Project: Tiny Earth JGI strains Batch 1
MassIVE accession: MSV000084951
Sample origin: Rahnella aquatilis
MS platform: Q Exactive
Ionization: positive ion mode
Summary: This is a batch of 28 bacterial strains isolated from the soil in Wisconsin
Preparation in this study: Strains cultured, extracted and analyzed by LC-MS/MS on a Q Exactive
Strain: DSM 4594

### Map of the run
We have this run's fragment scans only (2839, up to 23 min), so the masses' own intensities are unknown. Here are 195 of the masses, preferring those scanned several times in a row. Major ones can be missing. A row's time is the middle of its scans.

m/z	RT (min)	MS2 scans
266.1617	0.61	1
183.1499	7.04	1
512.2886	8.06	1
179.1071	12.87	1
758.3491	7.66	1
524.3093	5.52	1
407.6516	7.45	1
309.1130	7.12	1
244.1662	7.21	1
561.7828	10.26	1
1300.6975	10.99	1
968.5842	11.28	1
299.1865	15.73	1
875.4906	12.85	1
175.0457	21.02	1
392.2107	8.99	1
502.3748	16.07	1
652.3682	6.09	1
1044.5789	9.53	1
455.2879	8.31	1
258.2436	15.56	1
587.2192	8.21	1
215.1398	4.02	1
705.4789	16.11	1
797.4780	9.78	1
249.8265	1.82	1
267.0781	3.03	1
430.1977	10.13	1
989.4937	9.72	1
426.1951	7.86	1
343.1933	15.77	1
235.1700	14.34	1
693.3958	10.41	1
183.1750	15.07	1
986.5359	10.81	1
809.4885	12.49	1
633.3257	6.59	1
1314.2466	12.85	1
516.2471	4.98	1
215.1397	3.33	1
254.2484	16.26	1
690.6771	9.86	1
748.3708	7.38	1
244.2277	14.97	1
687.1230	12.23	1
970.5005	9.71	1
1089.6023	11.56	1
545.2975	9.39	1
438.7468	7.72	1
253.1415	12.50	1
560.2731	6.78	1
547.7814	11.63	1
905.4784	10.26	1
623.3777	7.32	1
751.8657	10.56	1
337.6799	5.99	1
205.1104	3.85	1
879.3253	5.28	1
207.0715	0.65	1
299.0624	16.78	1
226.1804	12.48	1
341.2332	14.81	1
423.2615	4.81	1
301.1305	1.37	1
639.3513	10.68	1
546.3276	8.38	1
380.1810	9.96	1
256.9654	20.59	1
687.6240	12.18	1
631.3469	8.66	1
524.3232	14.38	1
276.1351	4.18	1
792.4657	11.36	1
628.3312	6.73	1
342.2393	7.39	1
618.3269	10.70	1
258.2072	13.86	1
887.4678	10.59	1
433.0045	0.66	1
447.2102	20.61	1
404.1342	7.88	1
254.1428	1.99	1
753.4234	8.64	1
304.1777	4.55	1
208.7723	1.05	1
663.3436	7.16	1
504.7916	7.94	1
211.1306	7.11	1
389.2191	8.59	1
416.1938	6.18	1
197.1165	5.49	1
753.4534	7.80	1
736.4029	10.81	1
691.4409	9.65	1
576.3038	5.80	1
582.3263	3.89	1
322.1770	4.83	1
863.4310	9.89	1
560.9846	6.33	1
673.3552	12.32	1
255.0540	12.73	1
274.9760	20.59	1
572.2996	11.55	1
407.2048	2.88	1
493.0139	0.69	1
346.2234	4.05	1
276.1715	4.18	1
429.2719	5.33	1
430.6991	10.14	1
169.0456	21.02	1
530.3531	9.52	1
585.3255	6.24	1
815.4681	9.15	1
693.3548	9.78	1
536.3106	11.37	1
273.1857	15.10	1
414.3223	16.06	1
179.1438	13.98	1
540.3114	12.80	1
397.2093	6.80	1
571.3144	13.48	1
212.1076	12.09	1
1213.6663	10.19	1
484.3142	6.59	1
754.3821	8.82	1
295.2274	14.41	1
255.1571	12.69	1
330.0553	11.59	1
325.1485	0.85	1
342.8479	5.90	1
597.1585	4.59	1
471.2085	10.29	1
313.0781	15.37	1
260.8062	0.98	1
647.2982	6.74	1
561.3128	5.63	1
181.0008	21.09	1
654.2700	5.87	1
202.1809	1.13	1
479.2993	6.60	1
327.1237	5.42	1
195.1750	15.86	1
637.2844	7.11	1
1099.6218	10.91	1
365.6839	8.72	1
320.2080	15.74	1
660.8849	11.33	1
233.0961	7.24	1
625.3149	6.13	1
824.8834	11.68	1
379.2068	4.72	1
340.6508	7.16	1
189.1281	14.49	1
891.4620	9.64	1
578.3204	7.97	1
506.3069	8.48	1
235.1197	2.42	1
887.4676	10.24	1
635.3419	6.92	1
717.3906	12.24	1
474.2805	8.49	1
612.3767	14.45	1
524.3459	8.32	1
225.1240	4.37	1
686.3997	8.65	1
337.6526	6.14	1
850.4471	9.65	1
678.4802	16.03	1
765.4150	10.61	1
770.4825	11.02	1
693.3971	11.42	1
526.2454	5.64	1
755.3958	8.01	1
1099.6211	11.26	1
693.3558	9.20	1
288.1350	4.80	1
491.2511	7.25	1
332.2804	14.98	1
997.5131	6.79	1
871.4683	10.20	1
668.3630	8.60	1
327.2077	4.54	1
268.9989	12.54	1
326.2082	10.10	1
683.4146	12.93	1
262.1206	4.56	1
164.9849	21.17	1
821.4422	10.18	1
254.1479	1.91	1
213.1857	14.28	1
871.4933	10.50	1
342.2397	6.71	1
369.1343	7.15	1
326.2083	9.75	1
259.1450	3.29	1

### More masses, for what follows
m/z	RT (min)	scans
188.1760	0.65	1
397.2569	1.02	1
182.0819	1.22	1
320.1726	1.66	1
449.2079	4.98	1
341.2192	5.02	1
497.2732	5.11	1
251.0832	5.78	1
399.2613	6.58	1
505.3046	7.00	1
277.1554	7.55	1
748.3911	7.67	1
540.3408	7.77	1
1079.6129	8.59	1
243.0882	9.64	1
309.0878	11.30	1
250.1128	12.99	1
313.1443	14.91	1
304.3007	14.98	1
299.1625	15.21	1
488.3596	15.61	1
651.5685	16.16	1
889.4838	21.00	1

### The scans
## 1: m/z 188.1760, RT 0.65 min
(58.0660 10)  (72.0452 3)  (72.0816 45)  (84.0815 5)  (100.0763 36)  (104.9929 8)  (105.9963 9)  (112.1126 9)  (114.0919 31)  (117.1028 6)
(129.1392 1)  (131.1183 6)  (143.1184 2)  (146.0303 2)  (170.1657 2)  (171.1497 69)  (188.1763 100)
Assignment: C9H21N3O, seen as [M+H]+; assigned to N8-Acetylspermidine, CC(=O)NCCCCNCCCN. Class: Carboximidic acids and derivatives.
Peak formulas, by exact mass: 58.0660 C3H8N+; 72.0452 C3H6NO+; 72.0816 C4H10N+; 84.0815 C5H10N+; 100.0763 C5H10NO+ (C4H12N2 lost); 112.1126 C7H14N+ (C2H8N2O lost); 114.0919 C6H12NO+ (C3H10N2 lost); 117.1028 C5H13N2O+ (C4H9N lost); 131.1183 C6H15N2O+ (C3H7N lost); 171.1497 C9H19N2O+ (NH3 lost); 188.1763 C9H22N3O+ (precursor)
Ranked candidates for C9H21N3O [M+H]+: N8-Acetylspermidine, CC(=O)NCCCCNCCCN, p=0.96; other, p=0.04

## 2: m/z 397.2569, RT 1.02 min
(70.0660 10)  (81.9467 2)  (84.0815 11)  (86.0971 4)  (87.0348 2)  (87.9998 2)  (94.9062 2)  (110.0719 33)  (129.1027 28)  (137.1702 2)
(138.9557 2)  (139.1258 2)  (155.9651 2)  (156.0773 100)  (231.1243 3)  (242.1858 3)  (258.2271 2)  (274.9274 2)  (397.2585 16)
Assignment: [M+H]+ of C18H32N6O4; a weak lead is CC(C)CC(NC(=O)C(N)CCCCN)C(=O)NC(Cc1cnc[nH]1)C(=O)O or something close to it. Class: Polypeptides.
Peak formulas, by exact mass: 70.0660 C4H8N+; 84.0815 C5H10N+; 110.0719 C5H8N3+; 129.1027 C6H13N2O+; 156.0773 C6H10N3O2+; 397.2585 C18H33N6O4+ (precursor)
Ranked candidates for C18H32N6O4 [M+H]+: CC(C)CC(NC(=O)C(N)CCCCN)C(=O)NC(Cc1cnc[nH]1)C(=O)O, p=0.14; CCC(C)C(NC(=O)C(N)CCCCN)C(=O)NC(Cc1cnc[nH]1)C(=O)O, p=0.12; other, p=0.74

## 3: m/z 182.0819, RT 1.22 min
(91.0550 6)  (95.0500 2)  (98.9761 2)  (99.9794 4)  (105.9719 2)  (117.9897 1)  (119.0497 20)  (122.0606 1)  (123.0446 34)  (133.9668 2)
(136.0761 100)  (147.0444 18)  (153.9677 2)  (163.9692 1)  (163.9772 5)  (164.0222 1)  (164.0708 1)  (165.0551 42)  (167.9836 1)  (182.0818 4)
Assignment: Level 2: Tyrosine | C9H11NO3 | [M+H]+ | NC(Cc1ccc(O)cc1)C(=O)O.
Peak formulas, by exact mass: 91.0550 C7H7+ (C2H5NO3 lost); 95.0500 C6H7O+ (C3H5NO2 lost); 119.0497 C8H7O+ (CH5NO2 lost); 123.0446 C7H7O2+ (C2H5NO lost); 136.0761 C8H10NO+ (CH2O2 lost); 147.0444 C9H7O2+ (H2O + NH3 lost); 165.0551 C9H9O3+ (NH3 lost); 182.0818 C9H12NO3+ (precursor)

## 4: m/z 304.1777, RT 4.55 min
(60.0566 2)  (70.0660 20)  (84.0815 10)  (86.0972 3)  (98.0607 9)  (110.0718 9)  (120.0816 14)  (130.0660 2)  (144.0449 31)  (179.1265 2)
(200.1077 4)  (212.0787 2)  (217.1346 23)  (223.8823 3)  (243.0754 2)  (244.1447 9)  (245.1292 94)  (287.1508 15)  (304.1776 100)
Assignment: [M+H]+ of C15H21N5O2; probably N=C(N)NCCCC1NC(=O)C(Cc2ccccc2)NC1=O or a near isomer. Class: Carboxylic acids and derivatives.
Peak formulas, by exact mass: 70.0660 C4H8N+; 84.0815 C5H10N+; 98.0607 C5H8NO+; 110.0718 C5H8N3+; 120.0816 C8H10N+; 144.0449 C9H6NO+; 200.1077 C13H14NO+; 217.1346 C13H17N2O+ (C2H5N3O lost); 244.1447 C14H18N3O+ (CH4N2O lost); 245.1292 C14H17N2O2+ (CH5N3 lost); 287.1508 C15H19N4O2+ (NH3 lost); 304.1776 C15H22N5O2+ (precursor)

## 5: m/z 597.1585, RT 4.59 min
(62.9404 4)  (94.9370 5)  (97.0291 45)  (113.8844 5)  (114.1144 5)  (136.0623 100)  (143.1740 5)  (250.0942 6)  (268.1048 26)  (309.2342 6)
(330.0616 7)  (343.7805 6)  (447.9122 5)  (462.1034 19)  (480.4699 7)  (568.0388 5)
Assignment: [M+H]+ of C20H25N10O10P; a weak lead is Nc1ncnc2c1ncn2C1OC(COP(=O)(O)OC2C(CO)OC(n3cnc4c(N)ncnc43)C2O)C(O)C1O or something close to it. Class: Purine nucleotides.
Peak formulas, by exact mass: 97.0291 C5H5O2+; 136.0623 C5H6N5+
Ranked candidates for C20H25N10O10P [M+H]+: Nc1ncnc2c1ncn2C1OC(COP(=O)(O)OC2C(CO)OC(n3cnc4c(N)ncnc43)C2O)C(O)C1O, p=0.32; Nc1ncnc2c1ncn2C1OC(COP(=O)(O)OC2C(O)C(CO)OC2n2cnc3c(N)ncnc32)C(O)C1O, p=0.10; Nc1ncnc2c1ncn2C1OC(COP(=O)(O)OCC2OC(n3cnc4c(N)ncnc43)C(O)C2O)C(O)C1O, p=0.04; COC1OC(n2cnc3c(N)ncnc32)C(O)C1OP(=O)(O)OCC1OC(n2cnc3c(N)ncnc32)C(O)C1O, p=0.04; other, p=0.50

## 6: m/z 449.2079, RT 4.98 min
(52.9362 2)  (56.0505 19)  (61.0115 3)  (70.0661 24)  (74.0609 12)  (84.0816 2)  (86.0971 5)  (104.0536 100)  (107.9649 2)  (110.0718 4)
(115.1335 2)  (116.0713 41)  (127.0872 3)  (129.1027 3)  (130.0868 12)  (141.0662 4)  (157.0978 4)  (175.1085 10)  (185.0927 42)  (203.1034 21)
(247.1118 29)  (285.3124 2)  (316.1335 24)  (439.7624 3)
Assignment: [M+H]+ of C18H32N4O7S; a weak lead is CSCCC(NC(=O)C(NC(=O)C(N)C(C)O)C(C)O)C(=O)N1CCCC1C(=O)O or something close to it.
Peak formulas, by exact mass: 56.0505 C3H6N+; 70.0661 C4H8N+; 74.0609 C3H8NO+; 86.0971 C5H12N+; 104.0536 C4H10NS+; 110.0718 C5H8N3+; 116.0713 C5H10NO2+; 130.0868 C6H12NO2+; 141.0662 C6H9N2O2+; 157.0978 C7H13N2O2+; 175.1085 C7H15N2O3+; 185.0927 C8H13N2O3+; 203.1034 C8H15N2O4+; 247.1118 C10H19N2O3S+; 316.1335 C13H22N3O4S+

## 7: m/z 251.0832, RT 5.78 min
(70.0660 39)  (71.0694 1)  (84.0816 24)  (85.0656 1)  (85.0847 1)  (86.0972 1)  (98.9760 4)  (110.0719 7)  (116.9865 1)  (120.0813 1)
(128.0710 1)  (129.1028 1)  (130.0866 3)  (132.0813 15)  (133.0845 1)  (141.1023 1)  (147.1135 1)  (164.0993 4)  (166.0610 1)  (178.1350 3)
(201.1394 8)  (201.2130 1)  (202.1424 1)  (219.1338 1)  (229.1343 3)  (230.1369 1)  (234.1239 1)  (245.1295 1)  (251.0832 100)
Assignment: [M+Na]+ of C10H16N2O2S; a weak lead is cyclo(methionylpropyl), CSCCC1NC(=O)C2CCCN2C1=O or something close to it. This ion alone may not settle the call.
Peak formulas, by exact mass: 70.0660 C4H8N+; 84.0816 C5H10N+; 130.0866 C6H12NO2+; 132.0813 C9H10N+; 251.0832 C10H16N2NaO2S+ (precursor)

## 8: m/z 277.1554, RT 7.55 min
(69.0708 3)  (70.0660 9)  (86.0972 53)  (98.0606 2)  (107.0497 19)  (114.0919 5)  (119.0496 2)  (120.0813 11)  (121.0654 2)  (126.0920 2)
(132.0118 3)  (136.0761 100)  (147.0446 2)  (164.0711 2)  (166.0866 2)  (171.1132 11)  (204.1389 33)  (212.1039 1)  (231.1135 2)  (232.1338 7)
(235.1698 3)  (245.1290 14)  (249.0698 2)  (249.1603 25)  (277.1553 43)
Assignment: Formula C15H20N2O3, ion [M+H]+. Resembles Cyclo(Tyr-Leu) (CC(C)CC1NC(=O)C(Cc2ccc(O)cc2)NC1=O) but not peak for peak; possibly an isomer. Class: Organic acids and derivatives / Carboxylic acids and derivatives.
Peak formulas, by exact mass: 86.0972 C5H12N+; 107.0497 C7H7O+; 136.0761 C8H10NO+; 171.1132 C8H15N2O2+; 232.1338 C14H18NO2+ (CH3NO lost); 249.1603 C14H21N2O2+ (CO lost); 277.1553 C15H21N2O3+ (precursor)

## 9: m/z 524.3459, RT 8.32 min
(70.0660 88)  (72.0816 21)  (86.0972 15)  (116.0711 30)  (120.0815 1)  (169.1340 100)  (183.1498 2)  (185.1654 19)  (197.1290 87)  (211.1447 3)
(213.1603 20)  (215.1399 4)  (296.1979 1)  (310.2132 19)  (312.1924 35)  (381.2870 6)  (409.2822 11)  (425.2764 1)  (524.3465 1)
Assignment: [M+H]+ of C26H45N5O6; a weak lead is CC(C)CC(NC(=O)C(N)C(C)C)C(=O)N1CCCC1C(=O)NC(C(=O)N1CCCC1C(=O)O)C(C)C or something close to it. Class: Polypeptides.
Peak formulas, by exact mass: 70.0660 C4H8N+; 72.0816 C4H10N+; 86.0972 C5H12N+; 116.0711 C5H10NO2+; 169.1340 C9H17N2O+; 185.1654 C10H21N2O+; 197.1290 C10H17N2O2+; 213.1603 C11H21N2O2+; 310.2132 C16H28N3O3+; 312.1924 C15H26N3O4+; 381.2870 C20H37N4O3+; 409.2822 C21H37N4O4+; 524.3465 C26H46N5O6+ (precursor)

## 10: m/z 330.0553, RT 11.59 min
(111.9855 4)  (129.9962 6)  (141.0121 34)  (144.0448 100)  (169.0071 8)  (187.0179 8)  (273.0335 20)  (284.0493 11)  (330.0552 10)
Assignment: [M+H]+ of C15H11N3O4S, probably Indolokine A3, O=C(O)CNC(=O)c1csc(C(=O)c2c[nH]c3ccccc23)n1.
Peak formulas, by exact mass: 129.9962 C4H4NO2S+; 141.0121 C5H5N2OS+; 144.0448 C9H6NO+; 169.0071 C6H5N2O2S+; 273.0335 C13H9N2O3S+ (C2H3NO lost); 284.0493 C14H10N3O2S+ (CH2O2 lost); 330.0552 C15H12N3O4S+ (precursor)
Ranked candidates for C15H11N3O4S [M+H]+: Indolokine A3, O=C(O)CNC(=O)c1csc(C(=O)c2c[nH]c3ccccc23)n1, p=0.79; other, p=0.21

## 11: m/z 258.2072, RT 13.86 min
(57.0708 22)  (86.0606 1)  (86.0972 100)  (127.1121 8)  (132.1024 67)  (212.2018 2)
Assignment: Putatively Leu-C8:0 (C14H27NO3, [M+H]+): CCCCCCCC(=O)NC(CC(C)C)C(=O)O Regioisomers cannot be ruled out by MS2.
Peak formulas, by exact mass: 57.0708 C4H9+; 86.0972 C5H12N+; 127.1121 C8H15O+; 132.1024 C6H14NO2+; 212.2018 C13H26NO+ (CH2O2 lost)

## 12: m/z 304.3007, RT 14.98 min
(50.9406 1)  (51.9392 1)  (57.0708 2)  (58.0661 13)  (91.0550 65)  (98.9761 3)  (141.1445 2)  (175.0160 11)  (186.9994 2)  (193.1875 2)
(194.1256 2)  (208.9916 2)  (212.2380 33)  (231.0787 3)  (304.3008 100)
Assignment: [M]+ of C21H38N; probably Benzododecinium, CCCCCCCCCCCC[N+](C)(C)Cc1ccccc1 or a near isomer. Class: Benzene and substituted derivatives.
Peak formulas, by exact mass: 58.0661 C3H8N+; 91.0550 C7H7+; 212.2380 C14H30N+ (C7H8 lost); 304.3008 C21H38N+ (precursor)

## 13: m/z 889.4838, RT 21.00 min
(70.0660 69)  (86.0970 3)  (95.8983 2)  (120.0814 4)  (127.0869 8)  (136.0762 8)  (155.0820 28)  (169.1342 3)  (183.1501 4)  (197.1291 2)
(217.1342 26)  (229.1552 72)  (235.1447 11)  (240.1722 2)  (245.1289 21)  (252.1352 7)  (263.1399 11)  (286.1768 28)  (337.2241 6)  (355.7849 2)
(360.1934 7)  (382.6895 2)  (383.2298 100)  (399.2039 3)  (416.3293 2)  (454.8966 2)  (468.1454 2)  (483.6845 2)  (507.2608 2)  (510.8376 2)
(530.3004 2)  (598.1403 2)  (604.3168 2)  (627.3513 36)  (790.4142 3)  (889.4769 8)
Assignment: [M+H]+ of C46H64N8O10; a weak lead is CCC(C)C(NC(=O)C1CCCN1C(=O)CNC(=O)C1CCCN1C(=O)C(Cc1ccccc1)NC(=O)C1CCCN1C(=O)C(Cc1ccc(O)cc1)NC(=O)C(N)C(C)C)C(=O)O or something close to it. Class: Carboxylic acids and derivatives.
Peak formulas, by exact mass: 70.0660 C4H8N+; 127.0869 C6H11N2O+; 136.0762 C8H10NO+; 155.0820 C7H11N2O2+; 217.1342 C13H17N2O+; 229.1552 C11H21N2O3+; 235.1447 C13H19N2O2+; 245.1289 C14H17N2O2+; 252.1352 C12H18N3O3+; 263.1399 C14H19N2O3+; 286.1768 C13H24N3O4+; 360.1934 C19H26N3O4+; 627.3513 C32H47N6O7+; 889.4769 C46H65N8O10+ (precursor)
Ranked candidates for C46H64N8O10 [M+H]+: CCC(C)C(NC(=O)C1CCCN1C(=O)CNC(=O)C1CCCN1C(=O)C(Cc1ccccc1)NC(=O)C1CCCN1C(=O)C(Cc1ccc(O)cc1)NC(=O)C(N)C(C)C)C(=O)O, p=0.23; CCC(C)C(NC(=O)C1CCCN1C(=O)CNC(=O)C1CCCN1C(=O)C(Cc1ccccc1)NC(=O)C1CCCN1C(=O)C(NC(=O)C(N)Cc1ccc(O)cc1)C(C)C)C(=O)O (in silico), p=0.03; other, p=0.74

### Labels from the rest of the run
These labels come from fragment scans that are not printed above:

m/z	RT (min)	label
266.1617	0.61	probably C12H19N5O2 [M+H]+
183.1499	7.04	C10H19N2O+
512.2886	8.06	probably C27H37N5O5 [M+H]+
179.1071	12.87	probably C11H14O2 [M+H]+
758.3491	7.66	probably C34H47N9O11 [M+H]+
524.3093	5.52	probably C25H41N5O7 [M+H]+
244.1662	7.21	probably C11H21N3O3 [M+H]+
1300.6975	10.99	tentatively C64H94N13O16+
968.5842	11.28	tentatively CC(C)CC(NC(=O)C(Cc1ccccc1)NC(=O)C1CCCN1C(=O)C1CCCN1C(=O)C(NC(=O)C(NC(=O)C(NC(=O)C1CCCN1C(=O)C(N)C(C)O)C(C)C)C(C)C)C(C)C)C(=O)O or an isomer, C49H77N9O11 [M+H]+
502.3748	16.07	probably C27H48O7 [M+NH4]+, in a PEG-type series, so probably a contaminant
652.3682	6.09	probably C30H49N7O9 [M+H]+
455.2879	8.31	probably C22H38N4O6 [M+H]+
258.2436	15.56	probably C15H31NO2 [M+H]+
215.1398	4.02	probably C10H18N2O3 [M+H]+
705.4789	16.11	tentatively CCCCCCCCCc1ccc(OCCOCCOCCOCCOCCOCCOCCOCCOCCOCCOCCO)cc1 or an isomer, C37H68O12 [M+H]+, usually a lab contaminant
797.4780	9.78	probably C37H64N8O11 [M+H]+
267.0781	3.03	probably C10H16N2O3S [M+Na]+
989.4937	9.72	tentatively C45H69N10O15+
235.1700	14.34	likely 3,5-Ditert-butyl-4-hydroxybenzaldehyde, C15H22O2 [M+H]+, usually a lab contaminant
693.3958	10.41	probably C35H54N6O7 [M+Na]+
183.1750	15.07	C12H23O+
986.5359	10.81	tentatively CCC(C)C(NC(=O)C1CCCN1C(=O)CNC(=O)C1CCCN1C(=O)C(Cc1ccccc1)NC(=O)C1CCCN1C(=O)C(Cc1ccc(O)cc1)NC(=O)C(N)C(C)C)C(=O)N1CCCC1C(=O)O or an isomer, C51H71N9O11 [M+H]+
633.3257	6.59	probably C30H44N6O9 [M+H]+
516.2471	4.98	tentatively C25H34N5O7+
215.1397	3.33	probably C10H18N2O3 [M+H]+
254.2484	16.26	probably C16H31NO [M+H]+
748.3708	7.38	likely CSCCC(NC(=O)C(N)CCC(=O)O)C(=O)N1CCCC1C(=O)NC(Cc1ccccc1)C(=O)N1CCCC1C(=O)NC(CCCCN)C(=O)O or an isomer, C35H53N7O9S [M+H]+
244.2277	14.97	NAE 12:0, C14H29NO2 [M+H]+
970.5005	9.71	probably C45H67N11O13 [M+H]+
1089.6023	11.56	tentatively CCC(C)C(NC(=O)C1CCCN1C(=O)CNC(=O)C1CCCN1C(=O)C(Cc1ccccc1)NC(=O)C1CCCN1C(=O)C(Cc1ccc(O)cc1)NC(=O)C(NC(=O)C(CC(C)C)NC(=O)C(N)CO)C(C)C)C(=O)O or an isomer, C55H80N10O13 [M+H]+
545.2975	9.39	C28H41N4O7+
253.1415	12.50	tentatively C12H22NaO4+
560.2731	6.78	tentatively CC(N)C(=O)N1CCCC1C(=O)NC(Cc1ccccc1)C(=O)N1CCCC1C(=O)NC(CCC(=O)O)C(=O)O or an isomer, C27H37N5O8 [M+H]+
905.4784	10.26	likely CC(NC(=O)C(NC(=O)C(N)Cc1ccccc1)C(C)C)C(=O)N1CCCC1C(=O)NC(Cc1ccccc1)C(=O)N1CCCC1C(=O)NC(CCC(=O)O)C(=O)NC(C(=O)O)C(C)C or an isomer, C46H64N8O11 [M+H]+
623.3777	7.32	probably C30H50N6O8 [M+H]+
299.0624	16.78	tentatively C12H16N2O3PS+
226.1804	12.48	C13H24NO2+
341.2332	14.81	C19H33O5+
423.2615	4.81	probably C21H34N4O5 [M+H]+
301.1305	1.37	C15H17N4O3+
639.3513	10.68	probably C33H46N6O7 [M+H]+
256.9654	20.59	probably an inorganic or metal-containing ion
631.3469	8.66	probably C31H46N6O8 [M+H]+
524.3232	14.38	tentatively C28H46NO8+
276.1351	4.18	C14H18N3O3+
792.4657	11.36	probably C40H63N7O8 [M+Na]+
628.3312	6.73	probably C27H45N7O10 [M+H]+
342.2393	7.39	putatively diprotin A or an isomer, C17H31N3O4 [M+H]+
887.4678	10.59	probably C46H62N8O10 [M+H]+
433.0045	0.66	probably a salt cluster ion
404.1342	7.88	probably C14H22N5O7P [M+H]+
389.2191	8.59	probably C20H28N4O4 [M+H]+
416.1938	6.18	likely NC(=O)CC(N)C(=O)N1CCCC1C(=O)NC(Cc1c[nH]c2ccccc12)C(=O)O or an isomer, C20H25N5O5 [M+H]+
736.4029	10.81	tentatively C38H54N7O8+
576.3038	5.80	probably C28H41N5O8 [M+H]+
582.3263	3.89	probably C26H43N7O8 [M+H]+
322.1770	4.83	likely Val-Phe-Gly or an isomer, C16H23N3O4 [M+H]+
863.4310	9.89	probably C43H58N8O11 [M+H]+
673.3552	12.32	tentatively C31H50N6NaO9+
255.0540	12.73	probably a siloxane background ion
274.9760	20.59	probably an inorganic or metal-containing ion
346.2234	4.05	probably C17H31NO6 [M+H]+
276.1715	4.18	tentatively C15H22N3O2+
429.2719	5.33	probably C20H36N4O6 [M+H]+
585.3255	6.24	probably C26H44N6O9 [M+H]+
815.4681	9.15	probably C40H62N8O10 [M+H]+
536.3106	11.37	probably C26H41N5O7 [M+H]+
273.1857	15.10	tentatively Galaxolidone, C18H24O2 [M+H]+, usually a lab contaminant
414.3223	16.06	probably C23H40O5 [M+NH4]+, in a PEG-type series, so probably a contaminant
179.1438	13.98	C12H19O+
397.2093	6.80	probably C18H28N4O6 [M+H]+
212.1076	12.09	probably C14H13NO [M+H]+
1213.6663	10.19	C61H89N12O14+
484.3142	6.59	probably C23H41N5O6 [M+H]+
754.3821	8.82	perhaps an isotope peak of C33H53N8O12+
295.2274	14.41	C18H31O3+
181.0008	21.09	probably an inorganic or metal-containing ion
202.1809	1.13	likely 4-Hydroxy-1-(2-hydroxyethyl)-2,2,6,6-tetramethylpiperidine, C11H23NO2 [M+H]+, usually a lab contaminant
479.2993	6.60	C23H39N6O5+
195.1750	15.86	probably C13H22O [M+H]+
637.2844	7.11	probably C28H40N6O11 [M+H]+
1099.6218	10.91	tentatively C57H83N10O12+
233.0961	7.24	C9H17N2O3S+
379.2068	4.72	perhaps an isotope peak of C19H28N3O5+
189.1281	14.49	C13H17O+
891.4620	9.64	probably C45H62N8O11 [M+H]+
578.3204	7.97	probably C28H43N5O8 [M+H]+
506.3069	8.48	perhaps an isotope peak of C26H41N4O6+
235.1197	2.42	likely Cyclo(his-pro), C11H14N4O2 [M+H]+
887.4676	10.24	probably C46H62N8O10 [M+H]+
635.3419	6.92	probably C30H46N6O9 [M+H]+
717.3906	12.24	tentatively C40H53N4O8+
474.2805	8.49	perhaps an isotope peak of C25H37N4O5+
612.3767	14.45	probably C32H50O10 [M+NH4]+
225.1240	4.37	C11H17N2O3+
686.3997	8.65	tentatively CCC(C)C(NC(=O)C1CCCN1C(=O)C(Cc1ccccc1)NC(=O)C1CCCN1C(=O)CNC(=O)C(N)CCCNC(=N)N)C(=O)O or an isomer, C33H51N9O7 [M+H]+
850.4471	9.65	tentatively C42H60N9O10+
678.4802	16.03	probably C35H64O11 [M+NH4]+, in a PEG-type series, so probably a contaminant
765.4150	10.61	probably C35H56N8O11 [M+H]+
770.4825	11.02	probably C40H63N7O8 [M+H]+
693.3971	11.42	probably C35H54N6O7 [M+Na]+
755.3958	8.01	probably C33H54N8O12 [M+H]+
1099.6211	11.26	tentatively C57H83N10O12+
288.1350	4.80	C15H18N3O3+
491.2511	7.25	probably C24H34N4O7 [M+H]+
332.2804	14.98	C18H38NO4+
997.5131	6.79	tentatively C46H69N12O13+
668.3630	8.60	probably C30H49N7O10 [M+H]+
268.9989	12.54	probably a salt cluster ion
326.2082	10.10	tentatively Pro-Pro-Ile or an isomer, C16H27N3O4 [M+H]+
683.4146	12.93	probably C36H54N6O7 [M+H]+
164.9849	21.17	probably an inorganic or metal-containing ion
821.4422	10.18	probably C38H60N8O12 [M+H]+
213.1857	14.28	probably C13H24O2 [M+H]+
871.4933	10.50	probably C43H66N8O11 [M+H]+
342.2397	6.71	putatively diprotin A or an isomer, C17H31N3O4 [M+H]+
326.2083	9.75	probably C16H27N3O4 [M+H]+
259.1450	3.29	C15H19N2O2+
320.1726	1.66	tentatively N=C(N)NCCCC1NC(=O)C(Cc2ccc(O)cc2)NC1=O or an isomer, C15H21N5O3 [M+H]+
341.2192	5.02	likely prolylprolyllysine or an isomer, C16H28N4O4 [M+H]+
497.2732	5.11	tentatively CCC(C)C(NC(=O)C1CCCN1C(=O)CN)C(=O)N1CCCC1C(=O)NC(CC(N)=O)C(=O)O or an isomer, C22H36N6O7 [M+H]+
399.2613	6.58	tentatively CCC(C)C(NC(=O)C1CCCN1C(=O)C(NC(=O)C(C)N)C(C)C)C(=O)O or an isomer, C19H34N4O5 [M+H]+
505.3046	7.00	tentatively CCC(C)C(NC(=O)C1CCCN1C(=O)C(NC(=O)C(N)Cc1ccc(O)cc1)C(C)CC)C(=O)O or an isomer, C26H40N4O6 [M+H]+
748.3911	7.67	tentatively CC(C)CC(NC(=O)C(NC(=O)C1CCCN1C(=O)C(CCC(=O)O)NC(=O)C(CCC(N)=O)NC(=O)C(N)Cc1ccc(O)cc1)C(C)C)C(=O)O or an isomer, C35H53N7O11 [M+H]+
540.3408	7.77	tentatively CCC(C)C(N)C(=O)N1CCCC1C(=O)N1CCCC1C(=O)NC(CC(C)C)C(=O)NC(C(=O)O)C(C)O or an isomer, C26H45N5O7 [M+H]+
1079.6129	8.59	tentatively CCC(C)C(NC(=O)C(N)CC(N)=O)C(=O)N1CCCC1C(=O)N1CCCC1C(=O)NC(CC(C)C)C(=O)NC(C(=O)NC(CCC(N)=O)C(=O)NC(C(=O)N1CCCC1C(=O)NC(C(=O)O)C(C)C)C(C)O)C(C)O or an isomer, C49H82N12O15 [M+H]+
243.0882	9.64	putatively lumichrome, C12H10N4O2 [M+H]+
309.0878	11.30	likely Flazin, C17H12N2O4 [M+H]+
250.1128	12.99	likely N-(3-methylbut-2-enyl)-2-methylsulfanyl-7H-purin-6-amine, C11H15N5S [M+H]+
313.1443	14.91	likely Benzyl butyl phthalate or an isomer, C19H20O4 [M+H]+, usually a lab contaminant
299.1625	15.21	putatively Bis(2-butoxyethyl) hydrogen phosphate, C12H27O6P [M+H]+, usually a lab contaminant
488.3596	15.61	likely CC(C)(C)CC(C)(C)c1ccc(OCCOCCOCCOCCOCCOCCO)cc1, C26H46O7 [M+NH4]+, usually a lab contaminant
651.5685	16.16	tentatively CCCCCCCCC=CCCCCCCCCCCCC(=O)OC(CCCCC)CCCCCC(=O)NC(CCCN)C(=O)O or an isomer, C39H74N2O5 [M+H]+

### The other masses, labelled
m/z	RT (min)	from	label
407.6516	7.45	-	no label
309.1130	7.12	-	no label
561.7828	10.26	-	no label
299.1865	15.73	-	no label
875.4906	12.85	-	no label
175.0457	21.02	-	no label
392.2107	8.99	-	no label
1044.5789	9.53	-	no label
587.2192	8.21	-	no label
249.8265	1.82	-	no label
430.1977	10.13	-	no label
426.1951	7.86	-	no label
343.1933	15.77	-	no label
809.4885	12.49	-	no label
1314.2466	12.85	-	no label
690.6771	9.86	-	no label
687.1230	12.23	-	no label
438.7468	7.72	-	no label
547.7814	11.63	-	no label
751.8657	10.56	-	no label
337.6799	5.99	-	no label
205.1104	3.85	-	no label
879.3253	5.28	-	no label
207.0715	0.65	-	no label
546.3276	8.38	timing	probably [M+Na]+ of the molecule that gives 524.3459 (C26H45N5O6)
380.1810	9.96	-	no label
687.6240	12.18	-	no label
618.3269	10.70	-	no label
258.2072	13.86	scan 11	putatively Leu-C8:0 or an isomer, C14H27NO3 [M+H]+
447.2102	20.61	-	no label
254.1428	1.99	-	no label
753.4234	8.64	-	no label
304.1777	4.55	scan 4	likely N=C(N)NCCCC1NC(=O)C(Cc2ccccc2)NC1=O or an isomer, C15H21N5O2 [M+H]+
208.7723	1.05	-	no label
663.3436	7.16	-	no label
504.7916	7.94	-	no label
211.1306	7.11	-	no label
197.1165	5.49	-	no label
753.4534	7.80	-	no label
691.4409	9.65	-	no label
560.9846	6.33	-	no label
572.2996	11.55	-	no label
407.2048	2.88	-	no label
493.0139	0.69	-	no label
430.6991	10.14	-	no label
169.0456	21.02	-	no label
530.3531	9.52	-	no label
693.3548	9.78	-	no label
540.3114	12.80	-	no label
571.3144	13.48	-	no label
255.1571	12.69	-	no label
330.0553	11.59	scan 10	likely Indolokine A3, C15H11N3O4S [M+H]+
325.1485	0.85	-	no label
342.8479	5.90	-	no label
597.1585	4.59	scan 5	tentatively Nc1ncnc2c1ncn2C1OC(COP(=O)(O)OC2C(CO)OC(n3cnc4c(N)ncnc43)C2O)C(O)C1O or an isomer, C20H25N10O10P [M+H]+
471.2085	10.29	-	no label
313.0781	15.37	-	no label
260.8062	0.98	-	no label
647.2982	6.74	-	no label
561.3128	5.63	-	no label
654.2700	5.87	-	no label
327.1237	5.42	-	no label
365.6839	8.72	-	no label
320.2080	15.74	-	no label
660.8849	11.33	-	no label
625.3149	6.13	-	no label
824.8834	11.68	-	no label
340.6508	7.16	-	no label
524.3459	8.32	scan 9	tentatively CC(C)CC(NC(=O)C(N)C(C)C)C(=O)N1CCCC1C(=O)NC(C(=O)N1CCCC1C(=O)O)C(C)C or an isomer, C26H45N5O6 [M+H]+
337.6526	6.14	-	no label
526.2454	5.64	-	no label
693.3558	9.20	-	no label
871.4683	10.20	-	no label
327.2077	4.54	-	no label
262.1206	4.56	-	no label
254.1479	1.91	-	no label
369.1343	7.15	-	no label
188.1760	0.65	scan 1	N8-Acetylspermidine, C9H21N3O [M+H]+
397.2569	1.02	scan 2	tentatively CC(C)CC(NC(=O)C(N)CCCCN)C(=O)NC(Cc1cnc[nH]1)C(=O)O or an isomer, C18H32N6O4 [M+H]+
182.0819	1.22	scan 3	putatively Tyrosine, C9H11NO3 [M+H]+
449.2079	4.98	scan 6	tentatively CSCCC(NC(=O)C(NC(=O)C(N)C(C)O)C(C)O)C(=O)N1CCCC1C(=O)O or an isomer, C18H32N4O7S [M+H]+
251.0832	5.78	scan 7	tentatively cyclo(methionylpropyl) or an isomer, C10H16N2O2S [M+Na]+
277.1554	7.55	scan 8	tentatively Cyclo(Tyr-Leu) or an isomer, C15H20N2O3 [M+H]+
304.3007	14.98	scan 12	likely Benzododecinium or an isomer, C21H38N [M]+, usually a lab contaminant
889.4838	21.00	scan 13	tentatively CCC(C)C(NC(=O)C1CCCN1C(=O)CNC(=O)C1CCCN1C(=O)C(Cc1ccccc1)NC(=O)C1CCCN1C(=O)C(Cc1ccc(O)cc1)NC(=O)C(N)C(C)C)C(=O)O or an isomer, C46H64N8O10 [M+H]+

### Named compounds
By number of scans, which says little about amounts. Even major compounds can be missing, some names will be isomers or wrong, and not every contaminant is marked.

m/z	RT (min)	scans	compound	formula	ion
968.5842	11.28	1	tentatively CC(C)CC(NC(=O)C(Cc1ccccc1)NC(=O)C1CCCN1C(=O)C1CCCN1C(=O)C(NC(=O)C(NC(=O)C(NC(=O)C1CCCN1C(=O)C(N)C(C)O)C(C)C)C(C)C)C(C)C)C(=O)O or an isomer	C49H77N9O11	[M+H]+
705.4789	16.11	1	tentatively CCCCCCCCCc1ccc(OCCOCCOCCOCCOCCOCCOCCOCCOCCOCCOCCO)cc1 or an isomer, usually a lab contaminant	C37H68O12	[M+H]+
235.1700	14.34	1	likely 3,5-Ditert-butyl-4-hydroxybenzaldehyde, usually a lab contaminant	C15H22O2	[M+H]+
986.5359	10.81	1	tentatively CCC(C)C(NC(=O)C1CCCN1C(=O)CNC(=O)C1CCCN1C(=O)C(Cc1ccccc1)NC(=O)C1CCCN1C(=O)C(Cc1ccc(O)cc1)NC(=O)C(N)C(C)C)C(=O)N1CCCC1C(=O)O or an isomer	C51H71N9O11	[M+H]+
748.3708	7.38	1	likely CSCCC(NC(=O)C(N)CCC(=O)O)C(=O)N1CCCC1C(=O)NC(Cc1ccccc1)C(=O)N1CCCC1C(=O)NC(CCCCN)C(=O)O or an isomer	C35H53N7O9S	[M+H]+
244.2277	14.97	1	NAE 12:0	C14H29NO2	[M+H]+
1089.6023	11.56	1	tentatively CCC(C)C(NC(=O)C1CCCN1C(=O)CNC(=O)C1CCCN1C(=O)C(Cc1ccccc1)NC(=O)C1CCCN1C(=O)C(Cc1ccc(O)cc1)NC(=O)C(NC(=O)C(CC(C)C)NC(=O)C(N)CO)C(C)C)C(=O)O or an isomer	C55H80N10O13	[M+H]+
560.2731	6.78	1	tentatively CC(N)C(=O)N1CCCC1C(=O)NC(Cc1ccccc1)C(=O)N1CCCC1C(=O)NC(CCC(=O)O)C(=O)O or an isomer	C27H37N5O8	[M+H]+
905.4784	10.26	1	likely CC(NC(=O)C(NC(=O)C(N)Cc1ccccc1)C(C)C)C(=O)N1CCCC1C(=O)NC(Cc1ccccc1)C(=O)N1CCCC1C(=O)NC(CCC(=O)O)C(=O)NC(C(=O)O)C(C)C or an isomer	C46H64N8O11	[M+H]+
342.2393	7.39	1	putatively diprotin A or an isomer	C17H31N3O4	[M+H]+
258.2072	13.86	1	putatively Leu-C8:0 or an isomer	C14H27NO3	[M+H]+
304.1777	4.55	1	likely N=C(N)NCCCC1NC(=O)C(Cc2ccccc2)NC1=O or an isomer	C15H21N5O2	[M+H]+
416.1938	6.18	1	likely NC(=O)CC(N)C(=O)N1CCCC1C(=O)NC(Cc1c[nH]c2ccccc12)C(=O)O or an isomer	C20H25N5O5	[M+H]+
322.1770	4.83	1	likely Val-Phe-Gly or an isomer	C16H23N3O4	[M+H]+
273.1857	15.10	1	tentatively Galaxolidone, usually a lab contaminant	C18H24O2	[M+H]+
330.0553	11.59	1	likely Indolokine A3	C15H11N3O4S	[M+H]+
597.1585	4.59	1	tentatively Nc1ncnc2c1ncn2C1OC(COP(=O)(O)OC2C(CO)OC(n3cnc4c(N)ncnc43)C2O)C(O)C1O or an isomer	C20H25N10O10P	[M+H]+
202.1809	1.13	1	likely 4-Hydroxy-1-(2-hydroxyethyl)-2,2,6,6-tetramethylpiperidine, usually a lab contaminant	C11H23NO2	[M+H]+
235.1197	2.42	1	likely Cyclo(his-pro)	C11H14N4O2	[M+H]+
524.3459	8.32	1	tentatively CC(C)CC(NC(=O)C(N)C(C)C)C(=O)N1CCCC1C(=O)NC(C(=O)N1CCCC1C(=O)O)C(C)C or an isomer	C26H45N5O6	[M+H]+
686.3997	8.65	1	tentatively CCC(C)C(NC(=O)C1CCCN1C(=O)C(Cc1ccccc1)NC(=O)C1CCCN1C(=O)CNC(=O)C(N)CCCNC(=N)N)C(=O)O or an isomer	C33H51N9O7	[M+H]+
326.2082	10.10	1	tentatively Pro-Pro-Ile or an isomer	C16H27N3O4	[M+H]+
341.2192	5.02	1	likely prolylprolyllysine or an isomer	C16H28N4O4	[M+H]+
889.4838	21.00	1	tentatively CCC(C)C(NC(=O)C1CCCN1C(=O)CNC(=O)C1CCCN1C(=O)C(Cc1ccccc1)NC(=O)C1CCCN1C(=O)C(Cc1ccc(O)cc1)NC(=O)C(N)C(C)C)C(=O)O or an isomer	C46H64N8O10	[M+H]+
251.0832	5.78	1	tentatively cyclo(methionylpropyl) or an isomer	C10H16N2O2S	[M+Na]+
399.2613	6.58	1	tentatively CCC(C)C(NC(=O)C1CCCN1C(=O)C(NC(=O)C(C)N)C(C)C)C(=O)O or an isomer	C19H34N4O5	[M+H]+
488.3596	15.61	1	likely CC(C)(C)CC(C)(C)c1ccc(OCCOCCOCCOCCOCCOCCO)cc1, usually a lab contaminant	C26H46O7	[M+NH4]+
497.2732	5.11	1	tentatively CCC(C)C(NC(=O)C1CCCN1C(=O)CN)C(=O)N1CCCC1C(=O)NC(CC(N)=O)C(=O)O or an isomer	C22H36N6O7	[M+H]+
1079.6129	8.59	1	tentatively CCC(C)C(NC(=O)C(N)CC(N)=O)C(=O)N1CCCC1C(=O)N1CCCC1C(=O)NC(CC(C)C)C(=O)NC(C(=O)NC(CCC(N)=O)C(=O)NC(C(=O)N1CCCC1C(=O)NC(C(=O)O)C(C)C)C(C)O)C(C)O or an isomer	C49H82N12O15	[M+H]+
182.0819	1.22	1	putatively Tyrosine	C9H11NO3	[M+H]+
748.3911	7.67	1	tentatively CC(C)CC(NC(=O)C(NC(=O)C1CCCN1C(=O)C(CCC(=O)O)NC(=O)C(CCC(N)=O)NC(=O)C(N)Cc1ccc(O)cc1)C(C)C)C(=O)O or an isomer	C35H53N7O11	[M+H]+
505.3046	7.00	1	tentatively CCC(C)C(NC(=O)C1CCCN1C(=O)C(NC(=O)C(N)Cc1ccc(O)cc1)C(C)CC)C(=O)O or an isomer	C26H40N4O6	[M+H]+
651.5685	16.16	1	tentatively CCCCCCCCC=CCCCCCCCCCCCC(=O)OC(CCCCC)CCCCCC(=O)NC(CCCN)C(=O)O or an isomer	C39H74N2O5	[M+H]+
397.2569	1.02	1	tentatively CC(C)CC(NC(=O)C(N)CCCCN)C(=O)NC(Cc1cnc[nH]1)C(=O)O or an isomer	C18H32N6O4	[M+H]+
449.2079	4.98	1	tentatively CSCCC(NC(=O)C(NC(=O)C(N)C(C)O)C(C)O)C(=O)N1CCCC1C(=O)O or an isomer	C18H32N4O7S	[M+H]+
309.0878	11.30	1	likely Flazin	C17H12N2O4	[M+H]+
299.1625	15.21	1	putatively Bis(2-butoxyethyl) hydrogen phosphate, usually a lab contaminant	C12H27O6P	[M+H]+
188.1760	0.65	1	N8-Acetylspermidine	C9H21N3O	[M+H]+
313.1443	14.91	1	likely Benzyl butyl phthalate or an isomer, usually a lab contaminant	C19H20O4	[M+H]+
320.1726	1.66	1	tentatively N=C(N)NCCCC1NC(=O)C(Cc2ccc(O)cc2)NC1=O or an isomer	C15H21N5O3	[M+H]+
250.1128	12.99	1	likely N-(3-methylbut-2-enyl)-2-methylsulfanyl-7H-purin-6-amine	C11H15N5S	[M+H]+
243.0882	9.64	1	putatively lumichrome	C12H10N4O2	[M+H]+
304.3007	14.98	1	likely Benzododecinium or an isomer, usually a lab contaminant	C21H38N	[M]+
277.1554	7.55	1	tentatively Cyclo(Tyr-Leu) or an isomer	C15H20N2O3	[M+H]+
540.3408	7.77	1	tentatively CCC(C)C(N)C(=O)N1CCCC1C(=O)N1CCCC1C(=O)NC(CC(C)C)C(=O)NC(C(=O)O)C(C)O or an isomer	C26H45N5O7	[M+H]+